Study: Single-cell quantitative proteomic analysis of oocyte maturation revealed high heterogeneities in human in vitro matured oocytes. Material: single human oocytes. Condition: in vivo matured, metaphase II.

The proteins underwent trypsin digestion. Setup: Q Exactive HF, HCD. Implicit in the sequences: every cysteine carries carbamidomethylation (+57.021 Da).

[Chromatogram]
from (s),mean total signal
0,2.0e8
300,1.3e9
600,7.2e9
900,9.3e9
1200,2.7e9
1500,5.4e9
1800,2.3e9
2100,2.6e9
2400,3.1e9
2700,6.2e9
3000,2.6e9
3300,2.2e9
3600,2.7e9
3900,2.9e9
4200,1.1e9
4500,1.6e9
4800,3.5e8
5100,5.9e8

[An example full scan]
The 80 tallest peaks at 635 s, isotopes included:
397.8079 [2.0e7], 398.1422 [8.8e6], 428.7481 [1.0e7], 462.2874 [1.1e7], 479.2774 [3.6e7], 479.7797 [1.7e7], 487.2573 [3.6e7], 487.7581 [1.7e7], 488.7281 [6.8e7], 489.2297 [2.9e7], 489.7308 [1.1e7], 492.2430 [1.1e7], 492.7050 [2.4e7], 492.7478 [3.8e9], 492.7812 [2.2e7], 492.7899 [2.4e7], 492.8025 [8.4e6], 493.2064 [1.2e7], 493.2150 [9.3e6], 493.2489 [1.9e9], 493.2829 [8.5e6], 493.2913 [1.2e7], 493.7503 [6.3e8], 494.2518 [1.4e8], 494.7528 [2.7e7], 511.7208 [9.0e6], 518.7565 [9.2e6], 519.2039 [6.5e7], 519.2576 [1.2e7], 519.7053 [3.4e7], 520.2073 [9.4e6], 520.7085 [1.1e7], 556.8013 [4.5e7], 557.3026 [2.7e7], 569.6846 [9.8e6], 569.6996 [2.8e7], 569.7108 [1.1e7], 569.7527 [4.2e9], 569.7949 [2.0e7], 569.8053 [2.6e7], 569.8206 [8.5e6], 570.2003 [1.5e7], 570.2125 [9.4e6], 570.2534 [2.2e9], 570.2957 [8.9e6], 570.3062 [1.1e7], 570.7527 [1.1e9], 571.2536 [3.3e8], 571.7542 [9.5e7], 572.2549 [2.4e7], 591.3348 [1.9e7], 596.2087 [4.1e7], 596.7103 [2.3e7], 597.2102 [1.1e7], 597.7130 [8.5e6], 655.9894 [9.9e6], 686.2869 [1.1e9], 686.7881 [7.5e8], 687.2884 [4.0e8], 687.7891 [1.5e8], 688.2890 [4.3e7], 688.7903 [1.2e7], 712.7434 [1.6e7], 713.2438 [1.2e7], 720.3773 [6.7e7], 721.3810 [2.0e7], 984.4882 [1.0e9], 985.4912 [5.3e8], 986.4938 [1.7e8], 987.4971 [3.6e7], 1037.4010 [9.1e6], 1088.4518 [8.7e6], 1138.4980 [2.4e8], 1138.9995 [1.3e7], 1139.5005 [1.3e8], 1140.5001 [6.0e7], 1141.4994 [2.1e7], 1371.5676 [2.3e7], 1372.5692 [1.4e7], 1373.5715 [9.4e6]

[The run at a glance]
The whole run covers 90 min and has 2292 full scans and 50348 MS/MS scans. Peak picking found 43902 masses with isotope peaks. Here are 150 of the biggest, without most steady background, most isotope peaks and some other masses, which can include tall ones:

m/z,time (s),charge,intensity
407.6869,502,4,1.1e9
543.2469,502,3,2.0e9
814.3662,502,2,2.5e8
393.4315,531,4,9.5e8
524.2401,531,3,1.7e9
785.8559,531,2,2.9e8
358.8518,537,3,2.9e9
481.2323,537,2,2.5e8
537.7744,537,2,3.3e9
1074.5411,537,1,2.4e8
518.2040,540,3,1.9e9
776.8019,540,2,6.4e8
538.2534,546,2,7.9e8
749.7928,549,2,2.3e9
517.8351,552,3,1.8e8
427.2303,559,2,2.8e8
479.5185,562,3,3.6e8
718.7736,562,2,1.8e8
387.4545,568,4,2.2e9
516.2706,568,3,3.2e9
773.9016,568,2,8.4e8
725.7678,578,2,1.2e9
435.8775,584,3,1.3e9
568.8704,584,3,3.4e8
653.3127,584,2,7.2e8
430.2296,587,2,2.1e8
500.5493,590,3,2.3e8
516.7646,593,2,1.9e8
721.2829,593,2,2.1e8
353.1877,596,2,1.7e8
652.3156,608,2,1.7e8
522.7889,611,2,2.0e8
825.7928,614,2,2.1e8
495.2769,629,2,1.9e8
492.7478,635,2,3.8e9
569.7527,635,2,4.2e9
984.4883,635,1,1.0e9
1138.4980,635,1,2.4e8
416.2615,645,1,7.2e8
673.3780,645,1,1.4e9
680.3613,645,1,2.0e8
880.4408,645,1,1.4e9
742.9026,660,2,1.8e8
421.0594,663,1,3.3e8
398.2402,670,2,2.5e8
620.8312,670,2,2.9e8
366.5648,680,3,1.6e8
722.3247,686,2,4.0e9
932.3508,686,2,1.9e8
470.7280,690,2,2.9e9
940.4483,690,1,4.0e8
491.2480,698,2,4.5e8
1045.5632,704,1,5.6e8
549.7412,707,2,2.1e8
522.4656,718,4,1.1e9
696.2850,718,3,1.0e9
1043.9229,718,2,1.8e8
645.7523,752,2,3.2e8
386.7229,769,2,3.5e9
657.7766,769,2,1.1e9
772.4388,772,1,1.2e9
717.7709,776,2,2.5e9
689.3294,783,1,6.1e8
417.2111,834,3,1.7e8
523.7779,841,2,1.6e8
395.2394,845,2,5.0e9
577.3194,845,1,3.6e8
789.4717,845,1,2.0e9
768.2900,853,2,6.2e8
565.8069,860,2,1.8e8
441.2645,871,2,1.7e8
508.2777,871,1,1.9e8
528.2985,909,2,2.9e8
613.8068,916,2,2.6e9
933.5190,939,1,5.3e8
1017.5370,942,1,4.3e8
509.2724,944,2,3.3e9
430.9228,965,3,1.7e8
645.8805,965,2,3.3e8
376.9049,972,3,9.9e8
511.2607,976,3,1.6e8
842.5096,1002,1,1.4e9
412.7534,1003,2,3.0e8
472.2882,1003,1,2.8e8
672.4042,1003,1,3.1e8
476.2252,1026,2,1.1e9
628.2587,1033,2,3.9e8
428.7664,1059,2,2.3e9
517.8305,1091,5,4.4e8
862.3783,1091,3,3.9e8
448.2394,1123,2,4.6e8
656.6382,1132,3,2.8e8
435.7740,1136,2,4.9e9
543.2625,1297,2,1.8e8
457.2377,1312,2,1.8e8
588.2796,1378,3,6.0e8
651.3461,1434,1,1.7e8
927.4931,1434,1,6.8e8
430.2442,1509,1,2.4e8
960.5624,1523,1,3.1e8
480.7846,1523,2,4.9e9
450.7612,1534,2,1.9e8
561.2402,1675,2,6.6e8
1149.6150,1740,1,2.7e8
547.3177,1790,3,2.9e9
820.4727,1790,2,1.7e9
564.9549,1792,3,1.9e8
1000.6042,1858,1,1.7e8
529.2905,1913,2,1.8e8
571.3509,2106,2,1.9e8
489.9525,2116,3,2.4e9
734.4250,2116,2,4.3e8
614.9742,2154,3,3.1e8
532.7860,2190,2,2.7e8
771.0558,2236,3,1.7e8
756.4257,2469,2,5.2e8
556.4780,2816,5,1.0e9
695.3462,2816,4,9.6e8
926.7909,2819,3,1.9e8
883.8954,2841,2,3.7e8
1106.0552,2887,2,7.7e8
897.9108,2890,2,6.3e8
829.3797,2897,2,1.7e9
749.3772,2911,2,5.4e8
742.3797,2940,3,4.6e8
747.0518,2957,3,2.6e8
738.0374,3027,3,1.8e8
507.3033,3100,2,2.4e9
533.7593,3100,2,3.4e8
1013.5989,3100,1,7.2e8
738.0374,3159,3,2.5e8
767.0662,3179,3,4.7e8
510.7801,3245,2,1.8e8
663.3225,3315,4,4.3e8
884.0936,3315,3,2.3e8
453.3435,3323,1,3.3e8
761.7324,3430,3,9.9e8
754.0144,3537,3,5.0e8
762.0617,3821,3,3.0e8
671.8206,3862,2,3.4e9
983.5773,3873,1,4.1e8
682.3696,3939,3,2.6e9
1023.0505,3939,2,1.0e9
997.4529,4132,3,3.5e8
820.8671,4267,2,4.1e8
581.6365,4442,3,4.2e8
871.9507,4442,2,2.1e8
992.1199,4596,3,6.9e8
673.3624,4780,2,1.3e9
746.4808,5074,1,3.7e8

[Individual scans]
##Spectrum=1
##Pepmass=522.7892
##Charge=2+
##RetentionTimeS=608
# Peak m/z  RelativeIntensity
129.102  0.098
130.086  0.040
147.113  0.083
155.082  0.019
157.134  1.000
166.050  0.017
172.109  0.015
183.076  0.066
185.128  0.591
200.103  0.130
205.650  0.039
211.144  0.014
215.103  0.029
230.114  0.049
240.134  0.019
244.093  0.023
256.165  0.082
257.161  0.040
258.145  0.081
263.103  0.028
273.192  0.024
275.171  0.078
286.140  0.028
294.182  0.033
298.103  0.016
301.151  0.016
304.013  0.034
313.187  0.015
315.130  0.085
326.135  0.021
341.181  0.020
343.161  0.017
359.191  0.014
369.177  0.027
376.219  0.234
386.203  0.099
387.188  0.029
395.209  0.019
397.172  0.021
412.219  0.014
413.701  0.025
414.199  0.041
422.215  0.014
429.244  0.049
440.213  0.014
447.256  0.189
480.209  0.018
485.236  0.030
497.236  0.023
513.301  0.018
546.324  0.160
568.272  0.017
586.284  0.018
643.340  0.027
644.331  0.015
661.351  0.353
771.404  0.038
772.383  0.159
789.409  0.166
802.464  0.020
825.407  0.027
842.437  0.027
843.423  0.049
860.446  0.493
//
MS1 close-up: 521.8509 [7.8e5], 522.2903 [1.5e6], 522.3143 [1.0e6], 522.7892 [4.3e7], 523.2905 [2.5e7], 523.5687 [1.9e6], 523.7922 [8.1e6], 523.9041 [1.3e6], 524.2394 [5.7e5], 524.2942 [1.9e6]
Top hit: ALAQDVATQK, confident, 99%
What each peak is: y1-H2O 129.102, y1-NH3 130.086, y1 147.113, a2 157.134, int AQ-CO 172.109, b2 185.128, int AQ 200.103, int DV 215.103, int TQ 230.114, int QD 244.093, b3 256.165, y2-H2O 257.161, y2-NH3 258.145, y2 275.171, int DVA 286.140, int ATQ 301.151, int LAQ 313.187, int AQD 315.130, int QDV 343.161, y3-NH3 359.191, y3 376.219, y7-H2O(2+) 386.203, int DVAT 387.188, y7(2+) 395.209, int AQDV 414.199, y8-NH3(2+) 422.215, y4-H2O 429.244, y4 447.256, y5 546.324, y6-H2O 643.340, y6-NH3 644.331, y6 661.351, y7-H2O 771.404, y7-NH3 772.383, y7 789.409, y8-H2O 842.437, y8-NH3 843.423, y8 860.446

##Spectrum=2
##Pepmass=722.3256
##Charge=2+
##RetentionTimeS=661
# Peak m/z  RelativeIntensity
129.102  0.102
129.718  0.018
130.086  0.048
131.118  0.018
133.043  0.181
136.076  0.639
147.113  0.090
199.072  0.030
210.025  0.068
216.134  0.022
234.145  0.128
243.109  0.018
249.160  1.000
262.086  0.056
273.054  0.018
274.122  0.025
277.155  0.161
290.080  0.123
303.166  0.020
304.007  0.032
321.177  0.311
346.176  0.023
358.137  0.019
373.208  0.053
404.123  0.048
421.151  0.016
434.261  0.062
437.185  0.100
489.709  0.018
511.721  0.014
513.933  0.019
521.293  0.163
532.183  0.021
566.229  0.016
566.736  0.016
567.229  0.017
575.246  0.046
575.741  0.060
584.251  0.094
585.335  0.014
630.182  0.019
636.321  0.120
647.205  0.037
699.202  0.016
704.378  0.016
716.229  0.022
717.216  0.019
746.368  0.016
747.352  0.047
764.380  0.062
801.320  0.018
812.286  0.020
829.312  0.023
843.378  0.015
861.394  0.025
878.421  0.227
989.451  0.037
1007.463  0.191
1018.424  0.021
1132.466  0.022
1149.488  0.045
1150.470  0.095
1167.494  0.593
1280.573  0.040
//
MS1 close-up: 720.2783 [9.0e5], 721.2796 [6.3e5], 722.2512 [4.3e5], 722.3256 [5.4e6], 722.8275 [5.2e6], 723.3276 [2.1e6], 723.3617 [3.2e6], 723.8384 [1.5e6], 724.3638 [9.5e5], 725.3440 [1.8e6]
Top hit: YICENQDSISSK, confident, 99%
What each peak is: y1-H2O 129.102, y1-NH3 130.086, imm(C(cam)) 133.043, imm(Y) 136.076, y1 147.113, y2-H2O 216.134, y2 234.145, int NQ 243.109, a2 249.160, int CE-CO 262.086, int IC 274.122, b2 277.155, int CE 290.080, y3-H2O 303.166, y3 321.177, int NQD 358.137, int CEN 404.123, y4 434.261, b3 437.185, y5 521.293, int CENQ 532.183, b4 566.229, y10-H2O(2+) 575.246, y10-NH3(2+) 575.741, y10(2+) 584.251, y6 636.321, y7-H2O 746.368, y7-NH3 747.352, y7 764.380, y8-NH3 861.394, y8 878.421, y9-H2O 989.451, y9 1007.463, y10-H2O 1149.488, y10-NH3 1150.470, y10 1167.494, y11 1280.573

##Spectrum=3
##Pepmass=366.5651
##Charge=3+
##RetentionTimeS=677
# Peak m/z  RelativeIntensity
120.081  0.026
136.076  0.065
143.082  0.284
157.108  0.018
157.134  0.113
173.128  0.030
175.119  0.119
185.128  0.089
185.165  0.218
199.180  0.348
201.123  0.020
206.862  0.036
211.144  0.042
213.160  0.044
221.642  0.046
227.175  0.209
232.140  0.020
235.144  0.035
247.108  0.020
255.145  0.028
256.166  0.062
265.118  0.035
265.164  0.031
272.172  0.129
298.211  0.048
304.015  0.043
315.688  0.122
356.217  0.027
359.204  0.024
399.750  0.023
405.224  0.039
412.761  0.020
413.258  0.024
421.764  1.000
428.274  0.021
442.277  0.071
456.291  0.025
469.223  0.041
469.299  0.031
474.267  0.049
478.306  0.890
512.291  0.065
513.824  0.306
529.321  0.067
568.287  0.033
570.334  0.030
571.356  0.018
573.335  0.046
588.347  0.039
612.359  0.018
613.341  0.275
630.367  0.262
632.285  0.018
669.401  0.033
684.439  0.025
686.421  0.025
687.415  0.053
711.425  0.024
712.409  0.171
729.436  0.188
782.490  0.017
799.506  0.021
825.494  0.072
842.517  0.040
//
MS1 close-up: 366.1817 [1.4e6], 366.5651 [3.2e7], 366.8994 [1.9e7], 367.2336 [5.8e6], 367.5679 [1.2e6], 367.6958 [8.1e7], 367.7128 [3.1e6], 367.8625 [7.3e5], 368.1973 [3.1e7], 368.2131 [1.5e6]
Top hit: AALLVTTRPR, confident, 99%
What each peak is: b2 143.082, y1-H2O 157.108, int AL-CO 157.134, int VT-CO 173.128, y1 175.119, int AL 185.128, int LV-CO 185.165, int LL-CO 199.180, int VT 201.123, int LV 213.160, int LL 227.175, y2-NH3 255.145, b3 256.166, y4(2+) 265.164, y2 272.172, int ALL 298.211, y5(2+) 315.688, y6-H2O(2+) 356.217, int TTR 359.204, y7-H2O(2+) 412.761, y7(2+) 421.764, y3 428.274, y8-H2O(2+) 469.299, y8(2+) 478.306, y4-NH3 512.291, y9(2+) 513.824, y4 529.321, y5-H2O 612.359, y5-NH3 613.341, y5 630.367, y6-H2O 711.425, y6-NH3 712.409, y6 729.436, y7-NH3 825.494, y7 842.517

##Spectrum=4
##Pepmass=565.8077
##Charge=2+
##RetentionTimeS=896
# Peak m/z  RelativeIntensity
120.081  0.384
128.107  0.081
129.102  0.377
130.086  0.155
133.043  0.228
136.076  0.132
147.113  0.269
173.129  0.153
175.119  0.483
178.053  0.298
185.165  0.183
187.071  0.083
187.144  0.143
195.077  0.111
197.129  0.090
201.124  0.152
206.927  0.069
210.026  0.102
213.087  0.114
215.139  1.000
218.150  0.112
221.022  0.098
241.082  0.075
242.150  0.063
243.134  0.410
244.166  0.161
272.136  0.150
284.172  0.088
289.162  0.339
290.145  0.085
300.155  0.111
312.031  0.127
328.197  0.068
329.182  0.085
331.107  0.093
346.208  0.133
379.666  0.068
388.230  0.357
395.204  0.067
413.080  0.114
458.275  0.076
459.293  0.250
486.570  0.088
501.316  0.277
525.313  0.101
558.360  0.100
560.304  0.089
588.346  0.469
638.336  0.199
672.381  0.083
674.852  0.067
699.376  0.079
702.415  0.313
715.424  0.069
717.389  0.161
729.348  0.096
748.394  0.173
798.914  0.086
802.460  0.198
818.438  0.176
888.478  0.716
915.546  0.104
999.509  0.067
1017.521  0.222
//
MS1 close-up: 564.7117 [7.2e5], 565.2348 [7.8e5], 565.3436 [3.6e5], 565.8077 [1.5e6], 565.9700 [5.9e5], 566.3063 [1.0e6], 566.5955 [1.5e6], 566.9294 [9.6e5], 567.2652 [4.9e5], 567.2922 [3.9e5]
Top hit: IEGEGSVLQAK, confident, 99%
What each peak is: y1-H2O 129.102, y1-NH3 130.086, y1 147.113, y2-NH3 201.124, a2 215.139, y2 218.150, b2 243.134, b3 300.155, y3-H2O 328.197, y3-NH3 329.182, y3 346.208, y4 459.293, y5 558.360, y7 702.415, y9 888.478, y10-H2O 999.509, y10 1017.521

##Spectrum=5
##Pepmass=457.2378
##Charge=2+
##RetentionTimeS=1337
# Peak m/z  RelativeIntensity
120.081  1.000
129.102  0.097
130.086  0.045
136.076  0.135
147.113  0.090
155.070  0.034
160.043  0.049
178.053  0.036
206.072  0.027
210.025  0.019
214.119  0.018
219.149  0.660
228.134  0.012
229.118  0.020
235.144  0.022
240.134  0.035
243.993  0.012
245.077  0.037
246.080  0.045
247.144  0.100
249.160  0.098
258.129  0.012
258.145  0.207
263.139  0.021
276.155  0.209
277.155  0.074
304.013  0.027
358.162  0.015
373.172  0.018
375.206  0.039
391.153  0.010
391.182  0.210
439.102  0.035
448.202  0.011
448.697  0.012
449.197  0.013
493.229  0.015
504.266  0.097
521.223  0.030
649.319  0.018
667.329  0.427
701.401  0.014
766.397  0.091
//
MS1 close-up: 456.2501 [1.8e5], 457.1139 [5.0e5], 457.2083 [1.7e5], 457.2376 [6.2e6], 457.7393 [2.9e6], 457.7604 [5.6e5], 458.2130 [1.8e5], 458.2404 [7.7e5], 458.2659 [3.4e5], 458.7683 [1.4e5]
Top hit: FVYLDEK, confident, 99%
What each peak is: imm(F) 120.081, y1-H2O 129.102, y1-NH3 130.086, imm(Y) 136.076, y1 147.113, a2 219.149, int LD 229.118, int VY-CO 235.144, int DE 245.077, b2 247.144, int YL-CO 249.160, y2-H2O 258.145, int VY 263.139, y2 276.155, int YL 277.155, int LDE 358.162, y3-H2O 373.172, y3 391.182, y4 504.266, int YLDE 521.223, y5-H2O 649.319, y5 667.329, y6 766.397

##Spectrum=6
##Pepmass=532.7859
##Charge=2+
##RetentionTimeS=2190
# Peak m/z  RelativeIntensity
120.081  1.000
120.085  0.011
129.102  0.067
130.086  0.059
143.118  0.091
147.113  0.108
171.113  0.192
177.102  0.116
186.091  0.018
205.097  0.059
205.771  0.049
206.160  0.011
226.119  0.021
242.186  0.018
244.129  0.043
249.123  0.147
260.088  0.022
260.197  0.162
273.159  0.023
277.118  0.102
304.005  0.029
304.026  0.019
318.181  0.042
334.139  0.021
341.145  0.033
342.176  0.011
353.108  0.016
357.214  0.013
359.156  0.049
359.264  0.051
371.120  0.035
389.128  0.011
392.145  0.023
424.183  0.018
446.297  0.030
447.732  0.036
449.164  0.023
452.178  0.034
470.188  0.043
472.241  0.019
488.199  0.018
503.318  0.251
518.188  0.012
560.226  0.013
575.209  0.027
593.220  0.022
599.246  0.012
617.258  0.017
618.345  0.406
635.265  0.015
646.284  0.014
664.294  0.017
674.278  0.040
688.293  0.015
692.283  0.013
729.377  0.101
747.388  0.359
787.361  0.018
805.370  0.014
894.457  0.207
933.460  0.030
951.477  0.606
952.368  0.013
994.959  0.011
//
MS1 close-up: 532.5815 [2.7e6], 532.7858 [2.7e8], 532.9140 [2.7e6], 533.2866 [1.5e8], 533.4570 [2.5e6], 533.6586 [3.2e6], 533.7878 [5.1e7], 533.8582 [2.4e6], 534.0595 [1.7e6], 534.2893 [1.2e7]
Top hit: LGFEDGSVLK, confident, 99%
What each peak is: imm(F) 120.081, y1-H2O 129.102, y1-NH3 130.086, a2 143.118, y1 147.113, b2 171.113, int GF-CO 177.102, int GF 205.097, int GSV-H2O 226.119, y2-H2O 242.186, int GSV 244.129, int FE-CO 249.123, int DGS 260.088, y2 260.197, int FE 277.118, b3 318.181, int GFE 334.139, int GSVL 357.214, int DGSV 359.156, y3 359.264, int EDGS 389.128, int FED 392.145, y4 446.297, y8(2+) 447.732, int GFED 449.164, y5 503.318, y6 618.345, b7-H2O 688.293, y7-H2O 729.377, y7 747.388, b8-H2O 787.361, b8 805.370, y8 894.457, y9-H2O 933.460, y9 951.477

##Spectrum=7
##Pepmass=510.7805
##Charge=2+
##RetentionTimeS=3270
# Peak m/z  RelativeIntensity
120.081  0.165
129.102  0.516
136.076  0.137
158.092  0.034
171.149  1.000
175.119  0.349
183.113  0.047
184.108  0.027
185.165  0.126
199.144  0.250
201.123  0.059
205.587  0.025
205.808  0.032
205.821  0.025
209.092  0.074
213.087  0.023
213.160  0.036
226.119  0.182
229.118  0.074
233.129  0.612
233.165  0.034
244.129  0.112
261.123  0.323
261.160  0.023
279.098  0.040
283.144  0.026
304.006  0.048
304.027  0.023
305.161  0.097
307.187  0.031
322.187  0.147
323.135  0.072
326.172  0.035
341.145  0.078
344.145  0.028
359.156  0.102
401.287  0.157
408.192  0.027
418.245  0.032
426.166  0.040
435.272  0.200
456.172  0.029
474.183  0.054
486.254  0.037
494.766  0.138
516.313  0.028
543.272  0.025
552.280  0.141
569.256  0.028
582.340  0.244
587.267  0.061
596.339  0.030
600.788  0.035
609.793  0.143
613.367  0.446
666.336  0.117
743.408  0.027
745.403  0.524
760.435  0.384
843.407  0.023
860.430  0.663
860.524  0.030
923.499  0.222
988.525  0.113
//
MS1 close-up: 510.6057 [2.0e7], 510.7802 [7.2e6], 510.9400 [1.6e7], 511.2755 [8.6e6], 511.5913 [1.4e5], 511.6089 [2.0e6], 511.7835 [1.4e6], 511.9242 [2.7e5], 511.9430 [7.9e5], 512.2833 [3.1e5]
Top hit: PYFPDLLR, confident, 99%
What each peak is: imm(F) 120.081, imm(Y) 136.076, y1-NH3 158.092, y1 175.119, a2 233.129, b2 261.123, y5(2+) 307.187, int PDL 326.172, y3 401.287, b3 408.192, y4 516.313, y5-NH3 596.339, y5 613.367, y6-NH3 743.408, y6 760.435, y7 923.499

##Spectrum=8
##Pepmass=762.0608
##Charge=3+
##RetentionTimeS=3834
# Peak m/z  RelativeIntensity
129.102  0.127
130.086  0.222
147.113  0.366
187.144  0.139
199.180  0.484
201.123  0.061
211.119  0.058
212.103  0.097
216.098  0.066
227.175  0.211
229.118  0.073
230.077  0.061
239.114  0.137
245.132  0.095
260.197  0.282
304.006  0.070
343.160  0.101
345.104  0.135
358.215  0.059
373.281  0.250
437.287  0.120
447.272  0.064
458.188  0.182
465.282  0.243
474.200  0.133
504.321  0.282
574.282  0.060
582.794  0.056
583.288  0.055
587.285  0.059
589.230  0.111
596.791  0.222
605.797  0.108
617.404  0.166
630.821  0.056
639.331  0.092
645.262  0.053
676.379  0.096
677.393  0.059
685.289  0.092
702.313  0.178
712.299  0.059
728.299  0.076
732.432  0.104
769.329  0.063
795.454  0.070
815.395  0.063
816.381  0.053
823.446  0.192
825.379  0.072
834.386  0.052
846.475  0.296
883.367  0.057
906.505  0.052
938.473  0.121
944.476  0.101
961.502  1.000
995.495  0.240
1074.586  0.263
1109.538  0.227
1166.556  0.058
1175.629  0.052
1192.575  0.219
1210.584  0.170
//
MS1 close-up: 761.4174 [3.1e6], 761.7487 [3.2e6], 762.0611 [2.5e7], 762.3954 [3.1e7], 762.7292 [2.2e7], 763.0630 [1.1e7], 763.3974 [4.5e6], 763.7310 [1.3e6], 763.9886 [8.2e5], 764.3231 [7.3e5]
Top hit: IITHPNFN(deam)GNTLDNDIMLIK, confident, 99%
What each peak is: y1-H2O 129.102, y1-NH3 130.086, y1 147.113, y3(2+) 187.144, a2 199.180, int LD-CO 201.123, int TH-CO 211.119, int PN 212.103, int NT 216.098, b2 227.175, int LD 229.118, int DN 230.077, int TH 239.114, int IM 245.132, y2 260.197, int LDN 343.160, int DND 345.104, int IML 358.215, y3 373.281, a4 437.287, b4-H2O 447.272, int LDND 458.188, b4 465.282, int PNFN(deam) 474.200, y4 504.321, b11-H2O(2+) 596.791, b11(2+) 605.797, y5 617.404, int PNFN(deam)GN 645.262, b6 676.379, y6 732.432, a7 795.454, b7 823.446, b15-H2O(2+) 825.379, b15(2+) 834.386, y7 846.475, b8 938.473, y8-NH3 944.476, y8 961.502, b9 995.495, y9 1074.586, b10 1109.538, y10 1175.629, b11-H2O 1192.575, b11 1210.584

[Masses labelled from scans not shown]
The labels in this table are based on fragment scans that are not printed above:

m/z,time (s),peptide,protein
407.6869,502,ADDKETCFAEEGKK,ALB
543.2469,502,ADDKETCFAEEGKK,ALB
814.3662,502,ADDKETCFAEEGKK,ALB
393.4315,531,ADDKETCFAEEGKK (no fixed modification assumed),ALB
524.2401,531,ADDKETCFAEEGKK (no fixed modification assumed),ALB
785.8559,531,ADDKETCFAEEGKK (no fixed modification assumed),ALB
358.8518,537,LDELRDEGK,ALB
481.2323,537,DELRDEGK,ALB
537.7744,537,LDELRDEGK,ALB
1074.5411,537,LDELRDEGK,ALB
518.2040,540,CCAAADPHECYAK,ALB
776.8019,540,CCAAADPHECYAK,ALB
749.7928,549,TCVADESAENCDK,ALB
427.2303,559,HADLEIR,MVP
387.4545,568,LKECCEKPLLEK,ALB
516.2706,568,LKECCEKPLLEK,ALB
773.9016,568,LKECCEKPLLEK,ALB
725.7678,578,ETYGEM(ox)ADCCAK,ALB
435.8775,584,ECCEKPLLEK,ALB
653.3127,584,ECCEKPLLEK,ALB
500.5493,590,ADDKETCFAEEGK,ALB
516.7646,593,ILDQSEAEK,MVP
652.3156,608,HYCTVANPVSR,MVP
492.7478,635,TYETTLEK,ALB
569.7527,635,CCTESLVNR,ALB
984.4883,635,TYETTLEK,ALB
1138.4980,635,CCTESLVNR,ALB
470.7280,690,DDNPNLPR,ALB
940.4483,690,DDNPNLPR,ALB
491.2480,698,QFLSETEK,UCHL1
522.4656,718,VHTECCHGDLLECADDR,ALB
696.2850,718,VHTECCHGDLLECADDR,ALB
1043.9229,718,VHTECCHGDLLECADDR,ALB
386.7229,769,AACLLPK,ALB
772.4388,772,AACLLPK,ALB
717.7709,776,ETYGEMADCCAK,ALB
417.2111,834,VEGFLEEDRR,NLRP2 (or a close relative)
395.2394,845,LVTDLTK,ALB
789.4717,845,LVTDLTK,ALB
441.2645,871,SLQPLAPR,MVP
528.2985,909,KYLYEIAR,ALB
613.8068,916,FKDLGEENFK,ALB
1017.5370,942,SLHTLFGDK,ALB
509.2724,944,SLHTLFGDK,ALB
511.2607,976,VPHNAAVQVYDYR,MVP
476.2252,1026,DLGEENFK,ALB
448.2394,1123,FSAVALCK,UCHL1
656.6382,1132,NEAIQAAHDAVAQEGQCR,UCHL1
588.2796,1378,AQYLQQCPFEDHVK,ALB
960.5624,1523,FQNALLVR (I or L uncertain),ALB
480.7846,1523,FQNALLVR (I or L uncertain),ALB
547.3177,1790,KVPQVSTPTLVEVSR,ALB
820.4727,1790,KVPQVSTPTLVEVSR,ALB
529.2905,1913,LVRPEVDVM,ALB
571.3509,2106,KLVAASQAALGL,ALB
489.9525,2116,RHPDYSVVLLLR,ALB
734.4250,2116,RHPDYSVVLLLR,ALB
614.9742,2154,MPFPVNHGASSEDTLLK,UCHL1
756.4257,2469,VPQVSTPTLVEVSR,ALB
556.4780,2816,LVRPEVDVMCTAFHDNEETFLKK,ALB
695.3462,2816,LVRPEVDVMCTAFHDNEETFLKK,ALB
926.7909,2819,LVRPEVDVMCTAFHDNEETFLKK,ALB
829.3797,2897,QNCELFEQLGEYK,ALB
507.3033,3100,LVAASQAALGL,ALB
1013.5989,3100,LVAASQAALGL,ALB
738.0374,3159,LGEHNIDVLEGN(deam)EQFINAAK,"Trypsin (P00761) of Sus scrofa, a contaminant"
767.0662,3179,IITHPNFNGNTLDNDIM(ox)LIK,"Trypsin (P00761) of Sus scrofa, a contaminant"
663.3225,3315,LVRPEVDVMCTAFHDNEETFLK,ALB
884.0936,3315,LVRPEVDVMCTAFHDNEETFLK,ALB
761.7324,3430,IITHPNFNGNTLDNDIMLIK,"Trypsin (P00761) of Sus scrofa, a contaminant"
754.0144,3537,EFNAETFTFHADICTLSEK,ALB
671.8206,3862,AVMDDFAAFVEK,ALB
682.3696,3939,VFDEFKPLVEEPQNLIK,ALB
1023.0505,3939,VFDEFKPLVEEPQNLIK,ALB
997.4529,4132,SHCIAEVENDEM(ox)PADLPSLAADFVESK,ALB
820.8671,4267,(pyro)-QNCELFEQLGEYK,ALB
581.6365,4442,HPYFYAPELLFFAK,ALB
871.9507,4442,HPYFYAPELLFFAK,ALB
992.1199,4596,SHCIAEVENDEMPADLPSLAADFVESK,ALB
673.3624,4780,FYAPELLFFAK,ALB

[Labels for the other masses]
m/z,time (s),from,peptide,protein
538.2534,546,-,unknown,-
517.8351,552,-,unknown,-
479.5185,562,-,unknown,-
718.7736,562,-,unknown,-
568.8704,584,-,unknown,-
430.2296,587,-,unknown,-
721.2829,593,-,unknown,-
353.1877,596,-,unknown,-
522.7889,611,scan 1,ALAQDVATQK,KHDC3L
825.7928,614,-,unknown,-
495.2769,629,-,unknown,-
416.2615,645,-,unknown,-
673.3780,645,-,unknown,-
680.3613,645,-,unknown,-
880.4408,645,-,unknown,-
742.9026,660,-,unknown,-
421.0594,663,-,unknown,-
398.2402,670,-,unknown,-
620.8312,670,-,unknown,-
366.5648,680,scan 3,AALLVTTRPR,NLRP2 (or a close relative)
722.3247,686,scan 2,YICENQDSISSK,ALB
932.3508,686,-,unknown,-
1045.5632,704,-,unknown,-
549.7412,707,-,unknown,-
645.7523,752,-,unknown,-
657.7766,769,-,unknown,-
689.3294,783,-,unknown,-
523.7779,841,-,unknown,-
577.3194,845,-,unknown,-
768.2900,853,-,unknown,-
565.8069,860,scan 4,IEGEGSVLQAK,MVP
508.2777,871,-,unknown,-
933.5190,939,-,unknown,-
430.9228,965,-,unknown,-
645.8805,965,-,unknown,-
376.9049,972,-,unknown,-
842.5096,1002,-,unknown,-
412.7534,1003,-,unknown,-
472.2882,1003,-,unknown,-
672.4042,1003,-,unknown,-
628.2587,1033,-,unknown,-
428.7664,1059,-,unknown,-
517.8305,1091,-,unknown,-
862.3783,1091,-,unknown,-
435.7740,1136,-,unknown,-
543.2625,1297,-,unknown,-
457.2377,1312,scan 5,FVYLDEK,TCL1A
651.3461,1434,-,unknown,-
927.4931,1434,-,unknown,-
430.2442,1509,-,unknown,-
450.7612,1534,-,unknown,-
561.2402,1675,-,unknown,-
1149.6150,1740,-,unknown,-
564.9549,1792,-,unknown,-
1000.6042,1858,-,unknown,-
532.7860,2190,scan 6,LGFEDGSVLK,UCHL1
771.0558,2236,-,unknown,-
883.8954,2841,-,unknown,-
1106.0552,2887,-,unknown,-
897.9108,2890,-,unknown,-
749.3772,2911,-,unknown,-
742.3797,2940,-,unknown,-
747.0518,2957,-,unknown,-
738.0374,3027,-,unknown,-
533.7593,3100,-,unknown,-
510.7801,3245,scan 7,PYFPDLLR,PADI6
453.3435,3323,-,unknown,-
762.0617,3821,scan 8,IITHPNFN(deam)GNTLDNDIMLIK,"Trypsin (P00761) of Sus scrofa, a contaminant"
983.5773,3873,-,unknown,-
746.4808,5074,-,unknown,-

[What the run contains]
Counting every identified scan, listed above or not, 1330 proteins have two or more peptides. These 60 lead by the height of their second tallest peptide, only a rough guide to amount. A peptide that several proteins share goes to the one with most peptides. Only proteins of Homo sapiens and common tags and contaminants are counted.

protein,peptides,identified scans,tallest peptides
"Trypsin (P00761, Sus scrofa), a common contaminant",36,322,6.8e9 5.5e9 2.2e9
"Albumin (ALB, P02768)",206,2023,5.0e9 4.9e9 4.9e9
"Ubiquitin carboxyl-terminal hydrolase isozyme L1 (UCHL1, P09936)",33,145,4.6e8 4.5e8 4.3e8
"Major vault protein (MVP, Q14764)",74,239,2.8e8 1.9e8 1.8e8
"NACHT, LRR and PYD domains-containing protein 2 (NLRP2, Q9NX02)",79,208,1.7e8 1.6e8 1.3e8
"Inactive protein-arginine deiminase type-6 (PADI6, Q6TGC4)",55,197,1.8e8 1.6e8 1.2e8
"Haptoglobin (HP, P00738)",35,94,1.5e8 1.3e8 1.1e8
"T-cell leukemia/lymphoma protein 1A (TCL1A, P56279)",7,25,1.8e8 1.3e8 5.8e7
"Endoplasmic reticulum chaperone BiP (HSPA5, P11021)",42,88,1.5e8 1.1e8 9.4e7
"Actin, cytoplasmic 2 (ACTG1, P63261)",29,104,1.1e8 1.0e8 1.0e8
"NACHT, LRR and PYD domains-containing protein 13 (NLRP13, Q86W25)",57,110,9.0e7 8.5e7 8.5e7
"Aldo-keto reductase family 1 member B1 (AKR1B1, P15121)",16,43,1.1e8 8.2e7 6.0e7
"Heat shock protein HSP 90-alpha (HSP90AA1, P07900)",55,130,8.4e7 7.7e7 7.4e7
"NACHT, LRR and PYD domains-containing protein 5 (NLRP5, P59047)",67,195,7.9e7 7.6e7 7.2e7
"Transducin-like enhancer protein 6 (TLE6, Q9H808)",34,74,7.6e7 7.1e7 6.1e7
"Tubulin beta-8 chain (TUBB8, Q3ZCM7)",30,89,5.1e7 5.1e7 3.3e7
"Parkinson disease protein 7 (PARK7, Q99497)",20,36,6.1e7 5.1e7 3.8e7
"Heat shock cognate 71 kDa protein (HSPA8, P11142)",33,83,5.8e7 4.9e7 4.7e7
"Protein disulfide-isomerase A3 (PDIA3, P30101)",38,72,5.9e7 4.9e7 3.8e7
"KH domain-containing protein 3 (KHDC3L, Q587J8)",27,63,2.0e8 4.9e7 3.3e7
"Elongation factor 1-alpha 1 (EEF1A1, P68104) (or a close relative)",23,39,6.4e7 4.6e7 3.3e7
"Heat shock protein beta-1 (HSPB1, P04792)",20,37,6.1e7 4.6e7 4.5e7
"Programmed cell death protein 5 (PDCD5, O14737)",13,29,5.5e7 4.3e7 3.4e7
"NACHT, LRR and PYD domains-containing protein 7 (NLRP7, Q8WX94)",61,97,4.5e7 4.1e7 4.0e7
"Dihydrolipoyllysine-residue succinyltransferase component of 2-oxoglutarate dehydrogenase complex, mitochondrial (DLST, P36957)",20,42,5.2e7 4.0e7 3.4e7
"Adenosine 5'-monophosphoramidase HINT1 (HINT1, P49773)",14,29,4.6e7 4.0e7 2.3e7
"Galectin-1 (LGALS1, P09382)",8,18,5.8e7 4.0e7 3.0e7
"NACHT, LRR and PYD domains-containing protein 11 (NLRP11, P59045)",50,115,5.4e7 3.9e7 3.4e7
"Endoplasmin (HSP90B1, P14625)",51,87,5.7e7 3.9e7 3.4e7
"Ubiquitin-ribosomal protein eS31 fusion protein (RPS27A, P62979)",8,11,5.1e7 3.9e7 1.2e7
"10 kDa heat shock protein, mitochondrial (HSPE1, P61604)",9,16,4.2e7 3.7e7 2.9e7
"Glucose-6-phosphate 1-dehydrogenase (G6PD, P11413)",40,62,3.6e7 3.5e7 3.2e7
"60 kDa heat shock protein, mitochondrial (HSPD1, P10809)",34,50,5.9e7 3.5e7 2.8e7
"Protein disulfide-isomerase A4 (PDIA4, P13667)",48,78,7.3e7 3.4e7 3.3e7
"Keratin, type II cytoskeletal 1 (KRT1, P04264), a common contaminant",30,45,5.8e7 3.2e7 3.0e7
"NACHT, LRR and PYD domains-containing protein 9 (NLRP9, Q7RTR0)",56,105,3.3e7 3.1e7 3.1e7
"Glyceraldehyde-3-phosphate dehydrogenase (GAPDH, P04406)",23,53,4.4e7 3.1e7 2.5e7
"Quinone oxidoreductase (CRYZ, Q08257)",19,27,3.5e7 3.1e7 2.5e7
"Pyruvate kinase PKM (PKM, P14618)",43,70,8.5e7 2.9e7 2.8e7
"Arginase-2, mitochondrial (ARG2, P78540)",21,45,3.5e7 2.9e7 2.3e7
"Ezrin (EZR, P15311)",34,46,2.7e7 2.6e7 1.9e7
"Keratin, type I cytoskeletal 10 (KRT10, P13645), a common contaminant",27,34,4.0e7 2.6e7 2.5e7
"Ketimine reductase mu-crystallin (CRYM, Q14894)",12,21,3.0e7 2.6e7 2.3e7
"Superoxide dismutase [Cu-Zn] (SOD1, P00441)",9,11,5.4e7 2.6e7 1.0e7
"Phosphoglycerate kinase 1 (PGK1, P00558)",28,49,2.9e7 2.5e7 2.1e7
"Tubulin alpha-1C chain (TUBA1C, Q9BQE3)",23,47,4.2e7 2.5e7 2.3e7
"Spermine synthase (SMS, P52788)",15,31,2.5e7 2.5e7 2.1e7
"Keratin, type I cytoskeletal 9 (KRT9, P35527), a common contaminant",16,22,5.4e7 2.5e7 1.7e7
"Glutathione S-transferase Mu 3 (GSTM3, P21266)",18,40,6.6e7 2.3e7 2.2e7
"Calreticulin (CALR, P27797)",19,34,2.8e7 2.3e7 1.9e7
"Triosephosphate isomerase (TPI1, P60174)",19,24,2.5e7 2.3e7 2.1e7
"Oocyte-expressed protein homolog (OOEP, A6NGQ2)",11,22,8.8e7 2.3e7 1.5e7
"Hemopexin (HPX, P02790)",25,60,2.8e7 2.2e7 2.1e7
"Astacin-like metalloendopeptidase (ASTL, Q6HA08)",23,52,2.9e7 2.1e7 1.5e7
"Fumarate hydratase, mitochondrial (FH, P07954)",21,30,2.1e7 2.1e7 1.2e7
"L-lactate dehydrogenase A-like 6A (LDHAL6A, Q6ZMR3)",17,29,3.4e7 2.1e7 1.1e7
"Zona pellucida sperm-binding protein 3 (ZP3, P21754)",12,12,2.1e7 2.1e7 8.2e6
"Ubiquitin-conjugating enzyme E2 D3 (UBE2D3, P61077) (or a close relative)",3,3,2.6e7 2.1e7 2.7e5
"Bisphosphoglycerate mutase (BPGM, P07738)",17,21,3.3e7 2.0e7 1.9e7
"6-phosphogluconate dehydrogenase, decarboxylating (PGD, P52209)",24,31,2.6e7 1.9e7 1.8e7